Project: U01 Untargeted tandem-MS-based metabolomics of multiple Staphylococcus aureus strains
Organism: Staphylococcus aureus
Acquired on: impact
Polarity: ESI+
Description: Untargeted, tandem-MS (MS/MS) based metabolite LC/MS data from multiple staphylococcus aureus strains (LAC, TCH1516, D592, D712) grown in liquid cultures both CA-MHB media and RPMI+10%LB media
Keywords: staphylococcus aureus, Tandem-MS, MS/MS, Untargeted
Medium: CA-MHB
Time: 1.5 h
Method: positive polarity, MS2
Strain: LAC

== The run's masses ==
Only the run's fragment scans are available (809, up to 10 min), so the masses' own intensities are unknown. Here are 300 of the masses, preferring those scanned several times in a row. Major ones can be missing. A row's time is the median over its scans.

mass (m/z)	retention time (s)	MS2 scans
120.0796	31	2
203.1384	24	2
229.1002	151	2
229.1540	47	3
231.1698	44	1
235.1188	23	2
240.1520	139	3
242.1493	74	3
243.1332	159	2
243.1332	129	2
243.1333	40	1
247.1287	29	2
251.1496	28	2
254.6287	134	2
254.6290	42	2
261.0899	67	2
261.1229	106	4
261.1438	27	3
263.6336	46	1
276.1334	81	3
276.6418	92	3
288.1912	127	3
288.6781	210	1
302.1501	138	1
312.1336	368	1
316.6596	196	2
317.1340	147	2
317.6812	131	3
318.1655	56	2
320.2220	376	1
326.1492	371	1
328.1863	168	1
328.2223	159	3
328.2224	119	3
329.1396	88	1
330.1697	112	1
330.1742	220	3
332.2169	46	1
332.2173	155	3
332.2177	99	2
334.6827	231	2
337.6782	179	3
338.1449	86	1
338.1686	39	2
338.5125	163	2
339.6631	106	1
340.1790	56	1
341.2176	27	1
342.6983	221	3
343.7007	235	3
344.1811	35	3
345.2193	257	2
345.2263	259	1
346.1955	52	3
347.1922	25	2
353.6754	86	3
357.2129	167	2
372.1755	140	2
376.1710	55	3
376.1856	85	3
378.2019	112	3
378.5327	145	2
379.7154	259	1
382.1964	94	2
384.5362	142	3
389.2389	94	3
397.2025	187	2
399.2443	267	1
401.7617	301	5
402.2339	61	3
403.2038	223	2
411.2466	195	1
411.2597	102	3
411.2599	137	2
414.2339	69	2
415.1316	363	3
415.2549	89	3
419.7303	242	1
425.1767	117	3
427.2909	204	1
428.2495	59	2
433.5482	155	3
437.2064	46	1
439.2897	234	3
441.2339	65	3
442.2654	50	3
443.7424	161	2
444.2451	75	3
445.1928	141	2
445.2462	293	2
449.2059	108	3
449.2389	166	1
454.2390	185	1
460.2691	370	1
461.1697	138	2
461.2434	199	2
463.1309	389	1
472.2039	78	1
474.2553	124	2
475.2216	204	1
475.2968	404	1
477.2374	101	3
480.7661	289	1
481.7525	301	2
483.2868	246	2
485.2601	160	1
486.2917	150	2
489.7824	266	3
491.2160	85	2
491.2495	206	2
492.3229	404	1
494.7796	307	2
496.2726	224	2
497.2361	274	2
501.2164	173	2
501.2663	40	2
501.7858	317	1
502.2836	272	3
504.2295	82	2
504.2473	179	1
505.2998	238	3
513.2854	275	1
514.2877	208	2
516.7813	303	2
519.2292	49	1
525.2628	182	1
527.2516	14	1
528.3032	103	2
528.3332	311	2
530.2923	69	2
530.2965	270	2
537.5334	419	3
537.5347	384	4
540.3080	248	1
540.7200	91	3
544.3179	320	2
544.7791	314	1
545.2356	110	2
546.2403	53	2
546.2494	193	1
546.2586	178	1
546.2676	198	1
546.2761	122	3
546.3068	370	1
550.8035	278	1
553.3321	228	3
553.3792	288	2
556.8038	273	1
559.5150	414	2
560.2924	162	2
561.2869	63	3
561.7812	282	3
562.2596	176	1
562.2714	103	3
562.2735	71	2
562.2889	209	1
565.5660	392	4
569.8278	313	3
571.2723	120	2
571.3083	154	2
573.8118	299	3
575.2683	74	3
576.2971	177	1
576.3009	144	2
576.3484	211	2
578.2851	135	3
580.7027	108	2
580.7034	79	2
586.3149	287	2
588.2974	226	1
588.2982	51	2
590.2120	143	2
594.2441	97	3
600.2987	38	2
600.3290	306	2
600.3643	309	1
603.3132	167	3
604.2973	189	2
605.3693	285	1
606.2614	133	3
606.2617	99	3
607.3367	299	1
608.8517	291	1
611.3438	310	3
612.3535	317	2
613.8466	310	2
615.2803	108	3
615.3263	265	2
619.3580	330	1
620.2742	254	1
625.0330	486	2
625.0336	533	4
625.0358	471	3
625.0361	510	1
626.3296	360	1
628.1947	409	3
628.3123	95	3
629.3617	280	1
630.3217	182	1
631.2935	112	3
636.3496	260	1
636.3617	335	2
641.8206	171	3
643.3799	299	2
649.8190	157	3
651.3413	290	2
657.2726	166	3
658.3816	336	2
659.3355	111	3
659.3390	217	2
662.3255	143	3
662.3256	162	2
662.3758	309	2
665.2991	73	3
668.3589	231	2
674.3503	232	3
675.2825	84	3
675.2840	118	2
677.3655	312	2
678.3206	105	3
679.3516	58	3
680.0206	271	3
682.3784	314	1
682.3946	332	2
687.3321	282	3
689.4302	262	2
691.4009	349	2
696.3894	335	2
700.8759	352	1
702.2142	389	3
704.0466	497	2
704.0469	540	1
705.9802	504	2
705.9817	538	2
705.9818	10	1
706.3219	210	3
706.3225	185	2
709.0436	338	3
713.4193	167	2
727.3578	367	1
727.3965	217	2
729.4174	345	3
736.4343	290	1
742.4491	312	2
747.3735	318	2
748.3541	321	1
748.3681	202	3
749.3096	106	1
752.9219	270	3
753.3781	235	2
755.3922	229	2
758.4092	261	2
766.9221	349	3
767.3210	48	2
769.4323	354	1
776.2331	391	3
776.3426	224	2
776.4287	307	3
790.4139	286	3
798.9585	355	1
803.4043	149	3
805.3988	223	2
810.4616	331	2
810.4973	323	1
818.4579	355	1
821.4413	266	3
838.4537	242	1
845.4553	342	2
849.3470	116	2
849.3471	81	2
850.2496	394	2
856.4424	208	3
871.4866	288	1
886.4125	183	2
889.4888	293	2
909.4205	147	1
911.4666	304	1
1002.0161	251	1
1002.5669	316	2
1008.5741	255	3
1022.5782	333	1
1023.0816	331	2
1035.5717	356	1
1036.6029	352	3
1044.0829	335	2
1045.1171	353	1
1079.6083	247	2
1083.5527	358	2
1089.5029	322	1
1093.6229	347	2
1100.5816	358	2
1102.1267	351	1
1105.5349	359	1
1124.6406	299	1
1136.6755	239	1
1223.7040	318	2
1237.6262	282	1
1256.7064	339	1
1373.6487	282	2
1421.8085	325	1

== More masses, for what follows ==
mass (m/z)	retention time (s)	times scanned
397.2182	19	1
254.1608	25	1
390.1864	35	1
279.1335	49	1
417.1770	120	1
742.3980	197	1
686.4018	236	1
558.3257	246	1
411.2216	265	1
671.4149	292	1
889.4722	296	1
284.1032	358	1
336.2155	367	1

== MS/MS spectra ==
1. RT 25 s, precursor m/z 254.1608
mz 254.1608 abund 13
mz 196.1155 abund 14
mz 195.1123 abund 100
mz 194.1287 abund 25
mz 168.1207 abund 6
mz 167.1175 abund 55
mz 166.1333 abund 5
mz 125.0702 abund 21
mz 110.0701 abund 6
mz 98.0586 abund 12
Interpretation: [M+H]+ of C11H19N5O2; a weak lead is Verpacamide A, NC(N)=NCCCC1NC(=O)C2CCCN2C1=O or something close to it.
Annotated peaks:
- m/z 254.1608 C11H20N5O2+ precursor
- m/z 195.1123 C10H15N2O2+
- m/z 194.1287 C10H16N3O+
- m/z 167.1175 C9H15N2O+
- m/z 166.1333 C9H16N3+
- m/z 125.0702 C6H9N2O+
- m/z 110.0701 C5H8N3+
- m/z 98.0586 C5H8NO+

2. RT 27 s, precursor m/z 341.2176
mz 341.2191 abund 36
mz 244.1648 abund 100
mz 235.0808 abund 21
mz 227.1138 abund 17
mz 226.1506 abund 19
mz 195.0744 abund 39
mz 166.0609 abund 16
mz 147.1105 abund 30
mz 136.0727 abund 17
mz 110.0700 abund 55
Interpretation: Likely prolylprolyllysine, NCCCCC(NC(=O)C1CCCN1C(=O)C1CCCN1)C(=O)O or a close isomer (C16H28N4O4, [M+H]+).
Possible structures for C16H28N4O4 [M+H]+ (probability):
- prolylprolyllysine, NCCCCC(NC(=O)C1CCCN1C(=O)C1CCCN1)C(=O)O (24%)
- not listed (76%)
Annotated peaks:
- m/z 341.2191 C16H29N4O4+ precursor
- m/z 244.1648 C11H22N3O3+
- m/z 227.1138 C9H15N4O3+
- m/z 195.0744 C9H11N2O3+
- m/z 166.0609 C7H8N3O2+
- m/z 110.0700 C5H8N3+

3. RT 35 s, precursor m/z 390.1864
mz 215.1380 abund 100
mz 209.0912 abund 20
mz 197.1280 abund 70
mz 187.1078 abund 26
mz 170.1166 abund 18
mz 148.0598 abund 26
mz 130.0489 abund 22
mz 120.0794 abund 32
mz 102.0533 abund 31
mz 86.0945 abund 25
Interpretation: [M+H]+ of C16H27N3O8; a weak lead is Glu-Leu-Glu, CC(C)CC(NC(=O)C(N)CCC(=O)O)C(=O)NC(CCC(=O)O)C(=O)O or something close to it.
Possible structures for C16H27N3O8 [M+H]+ (probability):
- Glu-Leu-Glu, CC(C)CC(NC(=O)C(N)CCC(=O)O)C(=O)NC(CCC(=O)O)C(=O)O (14%)
- not listed (86%)
Annotated peaks:
- m/z 215.1380 C10H19N2O3+
- m/z 209.0912 C10H13N2O3+
- m/z 197.1280 C10H17N2O2+
- m/z 187.1078 C8H15N2O3+
- m/z 170.1166 C9H16NO2+
- m/z 148.0598 C5H10NO4+
- m/z 130.0489 C5H8NO3+
- m/z 120.0794 C8H10N+
- m/z 102.0533 C4H8NO2+

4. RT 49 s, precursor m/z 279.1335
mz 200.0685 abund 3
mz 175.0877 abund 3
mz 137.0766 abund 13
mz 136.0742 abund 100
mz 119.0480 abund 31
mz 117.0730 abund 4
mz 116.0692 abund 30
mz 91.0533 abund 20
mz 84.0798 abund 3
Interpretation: C14H18N2O4, [M+H]+: tyrosyl-proline or an isomer (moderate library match). NC(Cc1ccc(O)cc1)C(=O)N1CCCC1C(=O)O.
Annotated peaks:
- m/z 136.0742 C8H10NO+
- m/z 119.0480 C8H7O+
- m/z 116.0692 C5H10NO2+
- m/z 91.0533 C7H7+

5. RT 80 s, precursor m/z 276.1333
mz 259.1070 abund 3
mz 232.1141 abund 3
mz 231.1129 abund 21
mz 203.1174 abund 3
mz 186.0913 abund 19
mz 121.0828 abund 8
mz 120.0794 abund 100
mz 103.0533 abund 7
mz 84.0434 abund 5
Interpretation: [M+H]+ of C14H17N3O3; a weak lead is Cyclo(S-Phe-S-Gln), NC(=O)CCC1NC(=O)C(Cc2ccccc2)NC1=O or something close to it.
Annotated peaks:
- m/z 231.1129 C13H15N2O2+
- m/z 186.0913 C12H12NO+
- m/z 120.0794 C8H10N+
- m/z 103.0533 C8H7+
- m/z 84.0434 C4H6NO+

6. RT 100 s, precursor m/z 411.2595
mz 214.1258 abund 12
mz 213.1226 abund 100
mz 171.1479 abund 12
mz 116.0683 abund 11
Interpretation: Likely CC(C)C(N)C(=O)NC(C(=O)N1CCCC1C(=O)N1CCCC1C(=O)O)C(C)C or a close isomer (C20H34N4O5, [M+H]+).
Annotated peaks:
- m/z 213.1226 C10H17N2O3+
- m/z 171.1479 C9H19N2O+

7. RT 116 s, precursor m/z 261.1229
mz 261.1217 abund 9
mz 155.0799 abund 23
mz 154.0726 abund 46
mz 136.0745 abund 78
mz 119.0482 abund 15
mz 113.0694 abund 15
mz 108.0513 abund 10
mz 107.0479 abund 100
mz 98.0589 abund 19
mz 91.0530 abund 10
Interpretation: Level 2: cyclo(tyrosyl-prolyl) | C14H16N2O3 | [M+H]+ | O=C1NC(Cc2ccc(O)cc2)C(=O)N2CCCC12.
Annotated peaks:
- m/z 261.1217 C14H17N2O3+ precursor
- m/z 155.0799 C7H11N2O2+
- m/z 136.0745 C8H10NO+ tyrosine immonium
- m/z 119.0482 C8H7O+
- m/z 113.0694 C5H9N2O+
- m/z 107.0479 C7H7O+ hydroxybenzyl
- m/z 98.0589 C5H8NO+
- m/z 91.0530 C7H7+ benzyl/tropylium

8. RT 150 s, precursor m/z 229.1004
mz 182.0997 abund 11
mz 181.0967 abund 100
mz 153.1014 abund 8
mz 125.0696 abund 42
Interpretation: [M+H]+ of C10H16N2O2S; a weak lead is cyclo(methionylpropyl), CSCCC1NC(=O)C2CCCN2C1=O or something close to it.
Annotated peaks:
- m/z 181.0967 C9H13N2O2+
- m/z 153.1014 C8H13N2O+
- m/z 125.0696 C6H9N2O+

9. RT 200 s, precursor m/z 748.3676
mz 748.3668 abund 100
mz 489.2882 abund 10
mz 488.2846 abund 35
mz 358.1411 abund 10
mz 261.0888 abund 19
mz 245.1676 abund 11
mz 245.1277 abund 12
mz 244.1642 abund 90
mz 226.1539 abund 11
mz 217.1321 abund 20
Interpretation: Likely CSCCC(NC(=O)C(N)CCC(=O)O)C(=O)N1CCCC1C(=O)NC(Cc1ccccc1)C(=O)N1CCCC1C(=O)NC(CCCCN)C(=O)O or a close isomer (C35H53N7O9S, [M+H]+). Class: Polypeptides.
Annotated peaks:
- m/z 748.3668 C35H54N7O9S+ precursor
- m/z 245.1277 C14H17N2O2+
- m/z 244.1642 C11H22N3O3+
- m/z 226.1539 C11H20N3O2+
- m/z 217.1321 C13H17N2O+

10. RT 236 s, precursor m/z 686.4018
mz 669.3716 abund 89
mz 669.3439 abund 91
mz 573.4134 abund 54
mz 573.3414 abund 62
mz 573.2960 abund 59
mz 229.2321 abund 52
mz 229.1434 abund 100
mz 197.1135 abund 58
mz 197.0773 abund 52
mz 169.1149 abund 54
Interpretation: [M+H]+ of C33H51N9O7; a weak lead is CCC(C)C(NC(=O)C1CCCN1C(=O)C(Cc1ccccc1)NC(=O)C1CCCN1C(=O)CNC(=O)C(N)CCCNC(=N)N)C(=O)O or something close to it. This scan alone may not settle the call.
Annotated peaks:
- m/z 669.3716 C33H49N8O7+
- m/z 573.2960 C28H41N6O7+

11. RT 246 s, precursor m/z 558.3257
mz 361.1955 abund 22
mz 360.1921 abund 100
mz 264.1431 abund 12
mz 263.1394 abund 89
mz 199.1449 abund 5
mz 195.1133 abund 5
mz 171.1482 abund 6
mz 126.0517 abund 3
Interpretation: Likely CC(C)C(N)C(=O)NC(C(=O)N1CCCC1C(=O)N1CCCC1C(=O)NC(Cc1ccccc1)C(=O)O)C(C)C or a close isomer (C29H43N5O6, [M+H]+). Class: Polypeptides.
Annotated peaks:
- m/z 360.1921 C19H26N3O4+
- m/z 263.1394 C14H19N2O3+
- m/z 195.1133 C10H15N2O2+
- m/z 171.1482 C9H19N2O+

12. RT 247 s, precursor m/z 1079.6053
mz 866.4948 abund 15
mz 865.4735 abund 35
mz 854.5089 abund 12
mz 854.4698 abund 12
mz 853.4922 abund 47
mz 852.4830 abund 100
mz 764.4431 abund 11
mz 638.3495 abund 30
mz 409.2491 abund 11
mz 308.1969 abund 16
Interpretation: [M+H]+ of C49H82N12O15; a weak lead is CCC(C)C(NC(=O)C(N)CC(N)=O)C(=O)N1CCCC1C(=O)N1CCCC1C(=O)NC(CC(C)C)C(=O)NC(C(=O)NC(CCC(N)=O)C(=O)NC(C(=O)N1CCCC1C(=O)NC(C(=O)O)C(C)C)C(C)O)C(C)O or something close to it.

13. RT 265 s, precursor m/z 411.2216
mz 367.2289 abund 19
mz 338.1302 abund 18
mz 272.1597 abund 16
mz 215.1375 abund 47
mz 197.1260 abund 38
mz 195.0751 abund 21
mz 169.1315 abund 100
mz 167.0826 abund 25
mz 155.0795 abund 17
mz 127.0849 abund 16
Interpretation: Likely Famitinib, CCN(CC)CCN1CCc2[nH]c(C=C3C(=O)Nc4ccc(F)cc43)c(C)c2C1=O (C23H27FN4O2, [M+H]+). This scan alone may not settle the call.
Possible structures for C23H27FN4O2 [M+H]+ (probability):
- Famitinib, CCN(CC)CCN1CCc2[nH]c(C=C3C(=O)Nc4ccc(F)cc43)c(C)c2C1=O (74%)
- not listed (26%)
Annotated peaks:
- m/z 367.2289 C22H28FN4+
- m/z 338.1302 C19H17FN3O2+
- m/z 197.1260 C10H17N2O2+
- m/z 169.1315 C9H17N2O+
- m/z 155.0795 C7H11N2O2+
- m/z 127.0849 C6H11N2O+

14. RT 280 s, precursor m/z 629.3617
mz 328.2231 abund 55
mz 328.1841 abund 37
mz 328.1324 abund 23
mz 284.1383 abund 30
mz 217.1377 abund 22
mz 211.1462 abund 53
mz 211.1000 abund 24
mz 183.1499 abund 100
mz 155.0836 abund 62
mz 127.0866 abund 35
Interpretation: [M+H]+ of C32H48N6O7; a weak lead is CCC(C)C(NC(=O)C1CCCN1C(=O)C(Cc1ccccc1)NC(=O)C1CCCN1C(=O)CN)C(=O)NC(C(=O)O)C(C)C or something close to it. This scan alone may not settle the call.
Possible structures for C32H48N6O7 [M+H]+ (probability):
- CCC(C)C(NC(=O)C1CCCN1C(=O)C(Cc1ccccc1)NC(=O)C1CCCN1C(=O)CN)C(=O)NC(C(=O)O)C(C)C (34%)
- CC(C)CC(NC(=O)C1CCCN1C(=O)C(Cc1ccccc1)NC(=O)C1CCCN1C(=O)CN)C(=O)NC(C(=O)O)C(C)C (in silico) (6%)
- not listed (60%)
Annotated peaks:
- m/z 328.1841 C15H26N3O5+
- m/z 328.1324 C22H18NO2+
- m/z 284.1383 C16H18N3O2+
- m/z 211.1462 C16H19+
- m/z 183.1499 C10H19N2O+
- m/z 155.0836 C12H11+
- m/z 127.0866 C6H11N2O+

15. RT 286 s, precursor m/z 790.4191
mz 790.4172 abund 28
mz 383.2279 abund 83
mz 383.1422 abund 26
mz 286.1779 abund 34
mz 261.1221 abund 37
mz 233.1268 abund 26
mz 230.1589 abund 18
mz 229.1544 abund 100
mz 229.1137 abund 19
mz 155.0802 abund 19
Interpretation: Likely CCC(C)C(NC(=O)C1CCCN1C(=O)CNC(=O)C1CCCN1C(=O)C(Cc1ccccc1)NC(=O)C1CCCN1C(=O)C(N)Cc1ccc(O)cc1)C(=O)O or a close isomer (C41H55N7O9, [M+H]+).
Annotated peaks:
- m/z 790.4172 C41H56N7O9+ precursor
- m/z 261.1221 C14H17N2O3+
- m/z 233.1268 C13H17N2O2+
- m/z 229.1544 C11H21N2O3+
- m/z 229.1137 C5H17N4O6+
- m/z 155.0802 C7H11N2O2+

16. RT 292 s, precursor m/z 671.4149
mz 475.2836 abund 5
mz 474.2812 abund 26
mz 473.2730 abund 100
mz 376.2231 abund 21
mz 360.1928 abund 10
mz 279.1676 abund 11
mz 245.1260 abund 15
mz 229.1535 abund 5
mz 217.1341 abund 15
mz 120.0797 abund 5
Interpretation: [M+H]+ of C35H54N6O7; a weak lead is CC(C)CC(NC(=O)C(Cc1ccccc1)NC(=O)C1CCCN1C(=O)C1CCCN1C(=O)C(NC(=O)C(N)C(C)C)C(C)C)C(=O)O or something close to it.
Annotated peaks:
- m/z 474.2812 C27H40NO6+
- m/z 229.1535 C11H21N2O3+
- m/z 217.1341 C13H17N2O+
- m/z 120.0797 C8H10N+

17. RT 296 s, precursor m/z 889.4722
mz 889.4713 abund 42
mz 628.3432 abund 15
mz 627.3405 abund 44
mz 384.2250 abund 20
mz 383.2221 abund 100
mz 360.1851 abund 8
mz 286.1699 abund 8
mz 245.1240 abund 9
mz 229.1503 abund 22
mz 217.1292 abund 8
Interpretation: [M+H]+ of C46H64N8O10; a weak lead is CCC(C)C(NC(=O)C1CCCN1C(=O)CNC(=O)C1CCCN1C(=O)C(Cc1ccccc1)NC(=O)C1CCCN1C(=O)C(Cc1ccc(O)cc1)NC(=O)C(N)C(C)C)C(=O)O or something close to it.
Possible structures for C46H64N8O10 [M+H]+ (probability):
- CCC(C)C(NC(=O)C1CCCN1C(=O)CNC(=O)C1CCCN1C(=O)C(Cc1ccccc1)NC(=O)C1CCCN1C(=O)C(Cc1ccc(O)cc1)NC(=O)C(N)C(C)C)C(=O)O (38%)
- not listed (62%)
Annotated peaks:
- m/z 889.4713 C46H65N8O10+ precursor
- m/z 286.1699 C8H24N5O6+
- m/z 217.1292 C8H17N4O3+

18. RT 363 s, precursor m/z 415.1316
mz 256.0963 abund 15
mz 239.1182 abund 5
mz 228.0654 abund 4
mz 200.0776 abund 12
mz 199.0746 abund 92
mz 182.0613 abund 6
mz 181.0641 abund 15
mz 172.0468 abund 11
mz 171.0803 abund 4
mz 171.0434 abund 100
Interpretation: nafcillin, C21H22N2O5S, [M+H]+, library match (level 2). SMILES CCOc1ccc2ccccc2c1C(=O)NC1C(=O)N2C1SC(C)(C)C2C(=O)O.
Annotated peaks:
- m/z 256.0963 C15H14NO3+
- m/z 182.0613 C9H12NOS+

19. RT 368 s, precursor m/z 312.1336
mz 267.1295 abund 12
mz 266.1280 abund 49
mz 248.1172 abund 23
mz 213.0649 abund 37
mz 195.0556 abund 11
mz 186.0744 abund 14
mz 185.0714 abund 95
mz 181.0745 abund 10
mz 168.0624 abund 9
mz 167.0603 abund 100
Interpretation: Tentatively CC(C)C(NC(=O)c1cc2c(cn1)[nH]c1ccccc12)C(=O)O (C17H17N3O3, [M+H]+).
Possible structures for C17H17N3O3 [M+H]+ (probability):
- CC(C)C(NC(=O)c1cc2c(cn1)[nH]c1ccccc12)C(=O)O (58%)
- CC(C)C(NC(=O)c1nccc2c1[nH]c1ccccc12)C(=O)O (in silico) (5%)
- not listed (37%)
Annotated peaks:
- m/z 266.1280 C16H16N3O+
- m/z 248.1172 C16H14N3+
- m/z 213.0649 C12H9N2O2+
- m/z 195.0556 C12H7N2O+
- m/z 185.0714 C11H9N2O+
- m/z 181.0745 C12H9N2+
- m/z 167.0603 C11H7N2+

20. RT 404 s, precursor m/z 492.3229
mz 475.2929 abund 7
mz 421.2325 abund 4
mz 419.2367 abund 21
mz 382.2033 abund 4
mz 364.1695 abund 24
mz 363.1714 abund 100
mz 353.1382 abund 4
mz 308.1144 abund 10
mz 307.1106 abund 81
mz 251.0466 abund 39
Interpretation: Tentatively bis(2,4-ditert-butylphenyl) hydrogen phosphate, CC(C)(C)c1ccc(OP(=O)(O)Oc2ccc(C(C)(C)C)cc2C(C)(C)C)c(C(C)(C)C)c1 (C28H43O4P, [M+NH4]+). Class: Organic phosphoric acids and derivatives.
Possible structures for C28H43O4P [M+NH4]+ (probability):
- bis(2,4-ditert-butylphenyl) hydrogen phosphate, CC(C)(C)c1ccc(OP(=O)(O)Oc2ccc(C(C)(C)C)cc2C(C)(C)C)c(C(C)(C)C)c1 (63%)
- bis(2,6-ditert-butylphenyl) hydrogen phosphate, CC(C)(C)c1cccc(C(C)(C)C)c1OP(=O)(O)Oc1c(C(C)(C)C)cccc1C(C)(C)C (4%)
- bis(3,5-ditert-butylphenyl) hydrogen phosphate, CC(C)(C)c1cc(OP(=O)(O)Oc2cc(C(C)(C)C)cc(C(C)(C)C)c2)cc(C(C)(C)C)c1 (3%)
- not listed (30%)
Annotated peaks:
- m/z 475.2929 C28H44O4P+
- m/z 363.1714 C20H28O4P+

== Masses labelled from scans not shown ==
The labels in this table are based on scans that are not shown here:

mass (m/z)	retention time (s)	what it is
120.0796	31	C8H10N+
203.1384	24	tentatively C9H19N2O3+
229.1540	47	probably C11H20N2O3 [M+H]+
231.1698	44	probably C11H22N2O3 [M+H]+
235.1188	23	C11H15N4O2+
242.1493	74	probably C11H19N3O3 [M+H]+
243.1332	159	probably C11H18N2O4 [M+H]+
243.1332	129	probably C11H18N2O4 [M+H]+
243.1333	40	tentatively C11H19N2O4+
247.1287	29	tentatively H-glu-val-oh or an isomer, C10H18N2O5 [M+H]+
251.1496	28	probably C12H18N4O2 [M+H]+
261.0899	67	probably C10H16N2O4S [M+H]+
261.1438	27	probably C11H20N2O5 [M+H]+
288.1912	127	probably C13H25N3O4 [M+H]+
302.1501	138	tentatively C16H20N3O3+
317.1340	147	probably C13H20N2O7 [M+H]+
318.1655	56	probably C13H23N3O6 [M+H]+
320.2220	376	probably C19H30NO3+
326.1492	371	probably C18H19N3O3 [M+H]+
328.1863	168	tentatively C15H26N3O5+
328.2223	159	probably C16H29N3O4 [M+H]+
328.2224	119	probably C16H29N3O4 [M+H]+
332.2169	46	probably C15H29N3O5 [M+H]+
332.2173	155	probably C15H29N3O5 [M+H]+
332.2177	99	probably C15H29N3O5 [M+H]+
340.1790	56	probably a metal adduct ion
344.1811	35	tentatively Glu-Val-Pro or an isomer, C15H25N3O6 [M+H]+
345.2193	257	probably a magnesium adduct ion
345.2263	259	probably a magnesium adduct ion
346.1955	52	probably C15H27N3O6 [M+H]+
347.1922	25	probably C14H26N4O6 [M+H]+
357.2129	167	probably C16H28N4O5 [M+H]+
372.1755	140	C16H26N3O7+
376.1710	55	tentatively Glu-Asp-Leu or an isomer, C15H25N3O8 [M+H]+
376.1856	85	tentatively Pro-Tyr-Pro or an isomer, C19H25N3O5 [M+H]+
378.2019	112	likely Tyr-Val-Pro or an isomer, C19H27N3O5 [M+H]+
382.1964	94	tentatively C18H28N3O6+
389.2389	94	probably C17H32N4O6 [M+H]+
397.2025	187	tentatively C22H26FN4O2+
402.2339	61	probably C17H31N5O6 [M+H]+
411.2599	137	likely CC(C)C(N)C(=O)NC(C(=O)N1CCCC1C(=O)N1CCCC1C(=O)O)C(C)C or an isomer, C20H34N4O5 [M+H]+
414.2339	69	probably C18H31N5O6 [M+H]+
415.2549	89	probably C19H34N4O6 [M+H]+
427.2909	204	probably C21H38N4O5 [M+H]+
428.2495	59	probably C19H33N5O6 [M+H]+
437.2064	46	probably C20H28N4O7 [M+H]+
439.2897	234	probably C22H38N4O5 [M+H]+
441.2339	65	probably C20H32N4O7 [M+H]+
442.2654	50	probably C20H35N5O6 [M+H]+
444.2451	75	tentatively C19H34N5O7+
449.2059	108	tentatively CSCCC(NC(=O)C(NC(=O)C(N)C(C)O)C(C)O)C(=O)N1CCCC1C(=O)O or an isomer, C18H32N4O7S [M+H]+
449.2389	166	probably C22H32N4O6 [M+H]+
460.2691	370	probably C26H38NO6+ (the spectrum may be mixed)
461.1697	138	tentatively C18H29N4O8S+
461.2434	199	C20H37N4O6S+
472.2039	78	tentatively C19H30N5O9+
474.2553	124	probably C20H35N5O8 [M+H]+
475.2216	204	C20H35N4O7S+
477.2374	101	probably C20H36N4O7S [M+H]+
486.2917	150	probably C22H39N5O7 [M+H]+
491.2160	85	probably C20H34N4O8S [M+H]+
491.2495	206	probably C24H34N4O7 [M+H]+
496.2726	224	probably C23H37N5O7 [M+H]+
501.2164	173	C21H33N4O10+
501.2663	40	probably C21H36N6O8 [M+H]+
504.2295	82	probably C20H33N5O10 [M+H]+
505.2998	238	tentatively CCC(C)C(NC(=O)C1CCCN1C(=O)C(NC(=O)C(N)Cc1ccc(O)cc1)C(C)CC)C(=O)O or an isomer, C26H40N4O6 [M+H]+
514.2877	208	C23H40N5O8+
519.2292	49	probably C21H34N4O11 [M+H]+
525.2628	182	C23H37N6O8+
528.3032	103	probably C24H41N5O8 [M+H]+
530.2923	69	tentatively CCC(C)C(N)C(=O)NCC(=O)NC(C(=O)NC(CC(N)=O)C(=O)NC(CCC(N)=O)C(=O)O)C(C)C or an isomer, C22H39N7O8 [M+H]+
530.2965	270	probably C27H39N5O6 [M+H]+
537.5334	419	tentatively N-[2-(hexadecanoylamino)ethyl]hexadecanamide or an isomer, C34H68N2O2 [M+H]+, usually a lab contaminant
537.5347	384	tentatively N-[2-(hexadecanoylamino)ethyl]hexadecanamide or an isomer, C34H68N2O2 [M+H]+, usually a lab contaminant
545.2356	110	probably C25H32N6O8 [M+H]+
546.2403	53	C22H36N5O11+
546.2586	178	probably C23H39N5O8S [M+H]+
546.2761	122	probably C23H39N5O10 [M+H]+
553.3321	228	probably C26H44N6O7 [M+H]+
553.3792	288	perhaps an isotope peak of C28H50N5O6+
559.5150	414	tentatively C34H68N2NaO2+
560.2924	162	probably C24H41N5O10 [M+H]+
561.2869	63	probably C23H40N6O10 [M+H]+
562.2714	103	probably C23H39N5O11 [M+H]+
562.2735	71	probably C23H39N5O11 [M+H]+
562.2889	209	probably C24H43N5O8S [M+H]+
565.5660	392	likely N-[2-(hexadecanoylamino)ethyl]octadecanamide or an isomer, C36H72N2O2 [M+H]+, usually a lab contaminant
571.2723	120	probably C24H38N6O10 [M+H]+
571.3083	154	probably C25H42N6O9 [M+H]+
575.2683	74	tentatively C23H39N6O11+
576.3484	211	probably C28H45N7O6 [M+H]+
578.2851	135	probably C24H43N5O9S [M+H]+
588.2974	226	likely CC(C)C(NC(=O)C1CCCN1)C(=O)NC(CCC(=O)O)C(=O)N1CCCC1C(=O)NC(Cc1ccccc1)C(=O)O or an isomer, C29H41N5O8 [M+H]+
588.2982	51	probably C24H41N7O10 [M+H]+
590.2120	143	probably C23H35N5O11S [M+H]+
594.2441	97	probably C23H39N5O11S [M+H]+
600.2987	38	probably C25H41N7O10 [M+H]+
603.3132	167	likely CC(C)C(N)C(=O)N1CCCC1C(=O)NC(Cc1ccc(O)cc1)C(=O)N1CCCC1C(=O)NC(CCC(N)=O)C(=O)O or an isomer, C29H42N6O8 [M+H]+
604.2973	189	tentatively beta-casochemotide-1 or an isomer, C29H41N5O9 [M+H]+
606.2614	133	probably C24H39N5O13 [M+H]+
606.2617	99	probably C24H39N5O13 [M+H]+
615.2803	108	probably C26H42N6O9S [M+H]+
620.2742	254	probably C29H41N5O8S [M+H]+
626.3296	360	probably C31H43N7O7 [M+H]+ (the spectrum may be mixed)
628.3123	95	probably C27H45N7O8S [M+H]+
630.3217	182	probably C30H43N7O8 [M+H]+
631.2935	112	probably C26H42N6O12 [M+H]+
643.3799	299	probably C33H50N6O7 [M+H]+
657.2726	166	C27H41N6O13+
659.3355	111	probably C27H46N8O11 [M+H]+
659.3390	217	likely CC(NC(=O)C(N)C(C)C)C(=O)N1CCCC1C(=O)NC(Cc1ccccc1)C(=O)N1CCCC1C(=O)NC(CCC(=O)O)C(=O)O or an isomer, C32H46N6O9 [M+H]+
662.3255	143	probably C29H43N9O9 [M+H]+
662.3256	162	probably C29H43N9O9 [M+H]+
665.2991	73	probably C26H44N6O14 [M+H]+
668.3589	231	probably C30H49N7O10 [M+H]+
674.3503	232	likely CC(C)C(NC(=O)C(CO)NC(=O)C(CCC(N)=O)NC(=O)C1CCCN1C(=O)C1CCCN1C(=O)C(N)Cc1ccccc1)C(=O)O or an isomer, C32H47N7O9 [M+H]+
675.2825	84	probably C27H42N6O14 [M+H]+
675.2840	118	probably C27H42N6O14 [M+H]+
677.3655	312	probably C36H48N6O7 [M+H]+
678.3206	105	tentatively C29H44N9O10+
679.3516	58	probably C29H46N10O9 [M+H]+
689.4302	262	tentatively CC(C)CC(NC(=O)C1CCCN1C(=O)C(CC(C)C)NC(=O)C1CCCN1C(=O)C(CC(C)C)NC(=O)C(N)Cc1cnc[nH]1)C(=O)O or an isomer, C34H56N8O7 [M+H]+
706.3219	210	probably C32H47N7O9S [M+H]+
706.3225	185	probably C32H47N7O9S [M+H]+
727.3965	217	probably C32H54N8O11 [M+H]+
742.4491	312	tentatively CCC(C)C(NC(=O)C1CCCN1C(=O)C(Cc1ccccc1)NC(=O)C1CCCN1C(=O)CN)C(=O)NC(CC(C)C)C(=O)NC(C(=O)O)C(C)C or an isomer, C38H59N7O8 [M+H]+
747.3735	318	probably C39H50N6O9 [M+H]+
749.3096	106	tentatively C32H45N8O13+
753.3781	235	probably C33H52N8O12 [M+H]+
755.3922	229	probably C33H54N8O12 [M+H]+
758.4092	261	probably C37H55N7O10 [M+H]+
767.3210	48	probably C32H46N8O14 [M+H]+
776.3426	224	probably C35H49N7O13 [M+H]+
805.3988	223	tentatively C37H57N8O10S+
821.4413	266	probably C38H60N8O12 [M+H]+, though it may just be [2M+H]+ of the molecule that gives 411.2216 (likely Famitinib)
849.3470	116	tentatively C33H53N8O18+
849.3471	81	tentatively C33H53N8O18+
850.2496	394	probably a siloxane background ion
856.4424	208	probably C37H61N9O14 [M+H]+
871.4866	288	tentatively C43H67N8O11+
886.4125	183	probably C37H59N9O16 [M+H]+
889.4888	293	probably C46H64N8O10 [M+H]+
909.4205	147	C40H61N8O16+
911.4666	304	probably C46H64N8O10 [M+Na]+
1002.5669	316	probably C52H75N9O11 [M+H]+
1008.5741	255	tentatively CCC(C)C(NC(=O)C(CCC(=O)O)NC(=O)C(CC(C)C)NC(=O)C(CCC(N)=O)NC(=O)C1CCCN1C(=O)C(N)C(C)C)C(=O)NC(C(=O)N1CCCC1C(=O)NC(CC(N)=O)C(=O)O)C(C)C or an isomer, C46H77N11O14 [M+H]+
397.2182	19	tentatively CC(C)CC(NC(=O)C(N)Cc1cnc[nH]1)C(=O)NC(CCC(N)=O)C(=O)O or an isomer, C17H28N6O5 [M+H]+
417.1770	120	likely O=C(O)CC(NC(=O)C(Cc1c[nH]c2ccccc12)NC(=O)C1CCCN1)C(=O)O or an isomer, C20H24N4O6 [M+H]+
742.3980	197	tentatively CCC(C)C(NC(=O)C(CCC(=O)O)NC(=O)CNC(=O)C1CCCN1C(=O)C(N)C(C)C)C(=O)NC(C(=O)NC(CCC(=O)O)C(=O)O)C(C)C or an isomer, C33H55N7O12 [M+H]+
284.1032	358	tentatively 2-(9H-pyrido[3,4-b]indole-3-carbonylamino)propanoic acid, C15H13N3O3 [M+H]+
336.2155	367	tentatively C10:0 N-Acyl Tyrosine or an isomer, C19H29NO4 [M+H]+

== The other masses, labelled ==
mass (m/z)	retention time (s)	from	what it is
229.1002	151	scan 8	tentatively cyclo(methionylpropyl) or an isomer, C10H16N2O2S [M+H]+
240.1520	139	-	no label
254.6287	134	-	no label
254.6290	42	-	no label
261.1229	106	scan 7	putatively cyclo(tyrosyl-prolyl), C14H16N2O3 [M+H]+
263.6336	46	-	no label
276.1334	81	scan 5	tentatively Cyclo(S-Phe-S-Gln) or an isomer, C14H17N3O3 [M+H]+
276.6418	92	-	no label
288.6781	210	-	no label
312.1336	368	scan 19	tentatively CC(C)C(NC(=O)c1cc2c(cn1)[nH]c1ccccc12)C(=O)O, C17H17N3O3 [M+H]+
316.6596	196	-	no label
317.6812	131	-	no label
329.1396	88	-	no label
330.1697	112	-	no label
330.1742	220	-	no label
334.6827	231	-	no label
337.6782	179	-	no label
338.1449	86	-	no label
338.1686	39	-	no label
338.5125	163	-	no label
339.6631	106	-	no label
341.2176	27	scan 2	likely prolylprolyllysine or an isomer, C16H28N4O4 [M+H]+
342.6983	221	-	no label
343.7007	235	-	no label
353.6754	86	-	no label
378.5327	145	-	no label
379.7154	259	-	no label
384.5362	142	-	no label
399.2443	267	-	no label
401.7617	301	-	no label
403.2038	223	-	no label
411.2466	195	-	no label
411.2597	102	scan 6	likely CC(C)C(N)C(=O)NC(C(=O)N1CCCC1C(=O)N1CCCC1C(=O)O)C(C)C or an isomer, C20H34N4O5 [M+H]+
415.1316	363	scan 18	putatively nafcillin, C21H22N2O5S [M+H]+
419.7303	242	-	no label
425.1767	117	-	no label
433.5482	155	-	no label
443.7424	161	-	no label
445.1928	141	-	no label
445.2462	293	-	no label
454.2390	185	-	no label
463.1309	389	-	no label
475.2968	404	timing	probably [M+H]+ of the molecule that gives 492.3229 (C28H43O4P), usually a lab contaminant
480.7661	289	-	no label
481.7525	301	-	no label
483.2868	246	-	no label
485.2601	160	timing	probably [2M+H]+ of the molecule that gives 243.1332 (C11H18N2O4)
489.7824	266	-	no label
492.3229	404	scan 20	tentatively bis(2,4-ditert-butylphenyl) hydrogen phosphate, C28H43O4P [M+NH4]+, usually a lab contaminant
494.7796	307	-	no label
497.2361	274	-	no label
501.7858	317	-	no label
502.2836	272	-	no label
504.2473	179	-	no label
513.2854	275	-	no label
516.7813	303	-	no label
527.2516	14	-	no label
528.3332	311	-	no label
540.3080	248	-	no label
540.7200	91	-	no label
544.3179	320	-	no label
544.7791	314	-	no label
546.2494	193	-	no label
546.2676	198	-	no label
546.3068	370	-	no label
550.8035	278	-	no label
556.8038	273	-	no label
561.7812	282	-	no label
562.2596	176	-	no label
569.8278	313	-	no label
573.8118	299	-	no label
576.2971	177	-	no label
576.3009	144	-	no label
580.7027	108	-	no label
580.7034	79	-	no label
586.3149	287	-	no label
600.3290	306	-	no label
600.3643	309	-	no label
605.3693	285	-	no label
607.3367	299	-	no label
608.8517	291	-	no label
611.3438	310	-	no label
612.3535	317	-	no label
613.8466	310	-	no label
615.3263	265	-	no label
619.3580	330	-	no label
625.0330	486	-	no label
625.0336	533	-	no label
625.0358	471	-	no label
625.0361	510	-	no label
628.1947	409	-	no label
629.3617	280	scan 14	tentatively CCC(C)C(NC(=O)C1CCCN1C(=O)C(Cc1ccccc1)NC(=O)C1CCCN1C(=O)CN)C(=O)NC(C(=O)O)C(C)C or an isomer, C32H48N6O7 [M+H]+
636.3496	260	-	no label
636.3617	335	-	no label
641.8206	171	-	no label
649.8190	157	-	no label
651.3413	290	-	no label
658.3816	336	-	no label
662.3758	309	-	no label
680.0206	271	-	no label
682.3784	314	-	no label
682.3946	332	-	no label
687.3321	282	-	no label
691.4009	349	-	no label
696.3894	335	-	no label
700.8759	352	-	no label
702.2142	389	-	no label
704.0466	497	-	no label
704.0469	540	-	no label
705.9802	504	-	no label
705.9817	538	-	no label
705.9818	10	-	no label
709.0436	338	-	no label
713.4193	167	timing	probably [2M+H]+ of the molecule that gives 357.2129 (C16H28N4O5)
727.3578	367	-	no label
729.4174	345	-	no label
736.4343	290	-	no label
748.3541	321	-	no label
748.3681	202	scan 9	likely CSCCC(NC(=O)C(N)CCC(=O)O)C(=O)N1CCCC1C(=O)NC(Cc1ccccc1)C(=O)N1CCCC1C(=O)NC(CCCCN)C(=O)O or an isomer, C35H53N7O9S [M+H]+
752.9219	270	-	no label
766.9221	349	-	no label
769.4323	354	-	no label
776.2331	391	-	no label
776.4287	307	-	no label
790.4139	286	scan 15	likely CCC(C)C(NC(=O)C1CCCN1C(=O)CNC(=O)C1CCCN1C(=O)C(Cc1ccccc1)NC(=O)C1CCCN1C(=O)C(N)Cc1ccc(O)cc1)C(=O)O or an isomer, C41H55N7O9 [M+H]+
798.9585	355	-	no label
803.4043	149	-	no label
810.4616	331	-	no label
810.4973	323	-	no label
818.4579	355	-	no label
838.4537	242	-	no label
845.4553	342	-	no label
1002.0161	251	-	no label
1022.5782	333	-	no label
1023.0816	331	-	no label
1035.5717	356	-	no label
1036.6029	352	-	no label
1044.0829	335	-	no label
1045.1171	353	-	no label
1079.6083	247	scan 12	tentatively CCC(C)C(NC(=O)C(N)CC(N)=O)C(=O)N1CCCC1C(=O)N1CCCC1C(=O)NC(CC(C)C)C(=O)NC(C(=O)NC(CCC(N)=O)C(=O)NC(C(=O)N1CCCC1C(=O)NC(C(=O)O)C(C)C)C(C)O)C(C)O or an isomer, C49H82N12O15 [M+H]+
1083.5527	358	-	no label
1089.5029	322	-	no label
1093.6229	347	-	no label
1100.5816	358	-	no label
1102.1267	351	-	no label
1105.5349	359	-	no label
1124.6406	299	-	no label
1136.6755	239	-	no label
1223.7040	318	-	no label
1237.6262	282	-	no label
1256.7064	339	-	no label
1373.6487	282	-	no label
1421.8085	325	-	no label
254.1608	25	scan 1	tentatively Verpacamide A or an isomer, C11H19N5O2 [M+H]+
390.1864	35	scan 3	tentatively Glu-Leu-Glu or an isomer, C16H27N3O8 [M+H]+
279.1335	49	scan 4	tentatively tyrosyl-proline or an isomer, C14H18N2O4 [M+H]+
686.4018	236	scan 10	tentatively CCC(C)C(NC(=O)C1CCCN1C(=O)C(Cc1ccccc1)NC(=O)C1CCCN1C(=O)CNC(=O)C(N)CCCNC(=N)N)C(=O)O or an isomer, C33H51N9O7 [M+H]+
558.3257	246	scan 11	likely CC(C)C(N)C(=O)NC(C(=O)N1CCCC1C(=O)N1CCCC1C(=O)NC(Cc1ccccc1)C(=O)O)C(C)C or an isomer, C29H43N5O6 [M+H]+
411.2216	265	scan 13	likely Famitinib, C23H27FN4O2 [M+H]+
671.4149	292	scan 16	tentatively CC(C)CC(NC(=O)C(Cc1ccccc1)NC(=O)C1CCCN1C(=O)C1CCCN1C(=O)C(NC(=O)C(N)C(C)C)C(C)C)C(=O)O or an isomer, C35H54N6O7 [M+H]+
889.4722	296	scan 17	tentatively CCC(C)C(NC(=O)C1CCCN1C(=O)CNC(=O)C1CCCN1C(=O)C(Cc1ccccc1)NC(=O)C1CCCN1C(=O)C(Cc1ccc(O)cc1)NC(=O)C(N)C(C)C)C(=O)O or an isomer, C46H64N8O10 [M+H]+

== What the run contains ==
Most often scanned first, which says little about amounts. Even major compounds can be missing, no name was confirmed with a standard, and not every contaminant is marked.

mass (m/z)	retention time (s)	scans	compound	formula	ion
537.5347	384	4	tentatively N-[2-(hexadecanoylamino)ethyl]hexadecanamide or an isomer, usually a lab contaminant	C34H68N2O2	[M+H]+
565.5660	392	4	likely N-[2-(hexadecanoylamino)ethyl]octadecanamide or an isomer, usually a lab contaminant	C36H72N2O2	[M+H]+
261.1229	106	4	putatively cyclo(tyrosyl-prolyl)	C14H16N2O3	[M+H]+
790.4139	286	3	likely CCC(C)C(NC(=O)C1CCCN1C(=O)CNC(=O)C1CCCN1C(=O)C(Cc1ccccc1)NC(=O)C1CCCN1C(=O)C(N)Cc1ccc(O)cc1)C(=O)O or an isomer	C41H55N7O9	[M+H]+
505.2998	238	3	tentatively CCC(C)C(NC(=O)C1CCCN1C(=O)C(NC(=O)C(N)Cc1ccc(O)cc1)C(C)CC)C(=O)O or an isomer	C26H40N4O6	[M+H]+
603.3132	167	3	likely CC(C)C(N)C(=O)N1CCCC1C(=O)NC(Cc1ccc(O)cc1)C(=O)N1CCCC1C(=O)NC(CCC(N)=O)C(=O)O or an isomer	C29H42N6O8	[M+H]+
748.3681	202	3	likely CSCCC(NC(=O)C(N)CCC(=O)O)C(=O)N1CCCC1C(=O)NC(Cc1ccccc1)C(=O)N1CCCC1C(=O)NC(CCCCN)C(=O)O or an isomer	C35H53N7O9S	[M+H]+
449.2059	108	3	tentatively CSCCC(NC(=O)C(NC(=O)C(N)C(C)O)C(C)O)C(=O)N1CCCC1C(=O)O or an isomer	C18H32N4O7S	[M+H]+
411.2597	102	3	likely CC(C)C(N)C(=O)NC(C(=O)N1CCCC1C(=O)N1CCCC1C(=O)O)C(C)C or an isomer	C20H34N4O5	[M+H]+
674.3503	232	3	likely CC(C)C(NC(=O)C(CO)NC(=O)C(CCC(N)=O)NC(=O)C1CCCN1C(=O)C1CCCN1C(=O)C(N)Cc1ccccc1)C(=O)O or an isomer	C32H47N7O9	[M+H]+
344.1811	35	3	tentatively Glu-Val-Pro or an isomer	C15H25N3O6	[M+H]+
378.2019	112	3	likely Tyr-Val-Pro or an isomer	C19H27N3O5	[M+H]+
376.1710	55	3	tentatively Glu-Asp-Leu or an isomer	C15H25N3O8	[M+H]+
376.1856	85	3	tentatively Pro-Tyr-Pro or an isomer	C19H25N3O5	[M+H]+
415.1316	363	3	putatively nafcillin	C21H22N2O5S	[M+H]+
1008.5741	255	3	tentatively CCC(C)C(NC(=O)C(CCC(=O)O)NC(=O)C(CC(C)C)NC(=O)C(CCC(N)=O)NC(=O)C1CCCN1C(=O)C(N)C(C)C)C(=O)NC(C(=O)N1CCCC1C(=O)NC(CC(N)=O)C(=O)O)C(C)C or an isomer	C46H77N11O14	[M+H]+
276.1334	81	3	tentatively Cyclo(S-Phe-S-Gln) or an isomer	C14H17N3O3	[M+H]+
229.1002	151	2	tentatively cyclo(methionylpropyl) or an isomer	C10H16N2O2S	[M+H]+
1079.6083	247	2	tentatively CCC(C)C(NC(=O)C(N)CC(N)=O)C(=O)N1CCCC1C(=O)N1CCCC1C(=O)NC(CC(C)C)C(=O)NC(C(=O)NC(CCC(N)=O)C(=O)NC(C(=O)N1CCCC1C(=O)NC(C(=O)O)C(C)C)C(C)O)C(C)O or an isomer	C49H82N12O15	[M+H]+
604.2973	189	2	tentatively beta-casochemotide-1 or an isomer	C29H41N5O9	[M+H]+
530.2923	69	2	tentatively CCC(C)C(N)C(=O)NCC(=O)NC(C(=O)NC(CC(N)=O)C(=O)NC(CCC(N)=O)C(=O)O)C(C)C or an isomer	C22H39N7O8	[M+H]+
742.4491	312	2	tentatively CCC(C)C(NC(=O)C1CCCN1C(=O)C(Cc1ccccc1)NC(=O)C1CCCN1C(=O)CN)C(=O)NC(CC(C)C)C(=O)NC(C(=O)O)C(C)C or an isomer	C38H59N7O8	[M+H]+
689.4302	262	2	tentatively CC(C)CC(NC(=O)C1CCCN1C(=O)C(CC(C)C)NC(=O)C1CCCN1C(=O)C(CC(C)C)NC(=O)C(N)Cc1cnc[nH]1)C(=O)O or an isomer	C34H56N8O7	[M+H]+
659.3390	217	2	likely CC(NC(=O)C(N)C(C)C)C(=O)N1CCCC1C(=O)NC(Cc1ccccc1)C(=O)N1CCCC1C(=O)NC(CCC(=O)O)C(=O)O or an isomer	C32H46N6O9	[M+H]+
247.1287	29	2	tentatively H-glu-val-oh or an isomer	C10H18N2O5	[M+H]+
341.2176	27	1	likely prolylprolyllysine or an isomer	C16H28N4O4	[M+H]+
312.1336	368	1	tentatively CC(C)C(NC(=O)c1cc2c(cn1)[nH]c1ccccc12)C(=O)O	C17H17N3O3	[M+H]+
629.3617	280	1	tentatively CCC(C)C(NC(=O)C1CCCN1C(=O)C(Cc1ccccc1)NC(=O)C1CCCN1C(=O)CN)C(=O)NC(C(=O)O)C(C)C or an isomer	C32H48N6O7	[M+H]+
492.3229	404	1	tentatively bis(2,4-ditert-butylphenyl) hydrogen phosphate, usually a lab contaminant	C28H43O4P	[M+NH4]+
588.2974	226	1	likely CC(C)C(NC(=O)C1CCCN1)C(=O)NC(CCC(=O)O)C(=O)N1CCCC1C(=O)NC(Cc1ccccc1)C(=O)O or an isomer	C29H41N5O8	[M+H]+
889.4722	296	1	tentatively CCC(C)C(NC(=O)C1CCCN1C(=O)CNC(=O)C1CCCN1C(=O)C(Cc1ccccc1)NC(=O)C1CCCN1C(=O)C(Cc1ccc(O)cc1)NC(=O)C(N)C(C)C)C(=O)O or an isomer	C46H64N8O10	[M+H]+
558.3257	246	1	likely CC(C)C(N)C(=O)NC(C(=O)N1CCCC1C(=O)N1CCCC1C(=O)NC(Cc1ccccc1)C(=O)O)C(C)C or an isomer	C29H43N5O6	[M+H]+
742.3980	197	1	tentatively CCC(C)C(NC(=O)C(CCC(=O)O)NC(=O)CNC(=O)C1CCCN1C(=O)C(N)C(C)C)C(=O)NC(C(=O)NC(CCC(=O)O)C(=O)O)C(C)C or an isomer	C33H55N7O12	[M+H]+
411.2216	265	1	likely Famitinib	C23H27FN4O2	[M+H]+
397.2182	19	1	tentatively CC(C)CC(NC(=O)C(N)Cc1cnc[nH]1)C(=O)NC(CCC(N)=O)C(=O)O or an isomer	C17H28N6O5	[M+H]+
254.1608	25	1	tentatively Verpacamide A or an isomer	C11H19N5O2	[M+H]+
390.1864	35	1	tentatively Glu-Leu-Glu or an isomer	C16H27N3O8	[M+H]+
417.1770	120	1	likely O=C(O)CC(NC(=O)C(Cc1c[nH]c2ccccc12)NC(=O)C1CCCN1)C(=O)O or an isomer	C20H24N4O6	[M+H]+
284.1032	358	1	tentatively 2-(9H-pyrido[3,4-b]indole-3-carbonylamino)propanoic acid	C15H13N3O3	[M+H]+
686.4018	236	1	tentatively CCC(C)C(NC(=O)C1CCCN1C(=O)C(Cc1ccccc1)NC(=O)C1CCCN1C(=O)CNC(=O)C(N)CCCNC(=N)N)C(=O)O or an isomer	C33H51N9O7	[M+H]+
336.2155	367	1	tentatively C10:0 N-Acyl Tyrosine or an isomer	C19H29NO4	[M+H]+
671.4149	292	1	tentatively CC(C)CC(NC(=O)C(Cc1ccccc1)NC(=O)C1CCCN1C(=O)C1CCCN1C(=O)C(NC(=O)C(N)C(C)C)C(C)C)C(=O)O or an isomer	C35H54N6O7	[M+H]+
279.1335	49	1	tentatively tyrosyl-proline or an isomer	C14H18N2O4	[M+H]+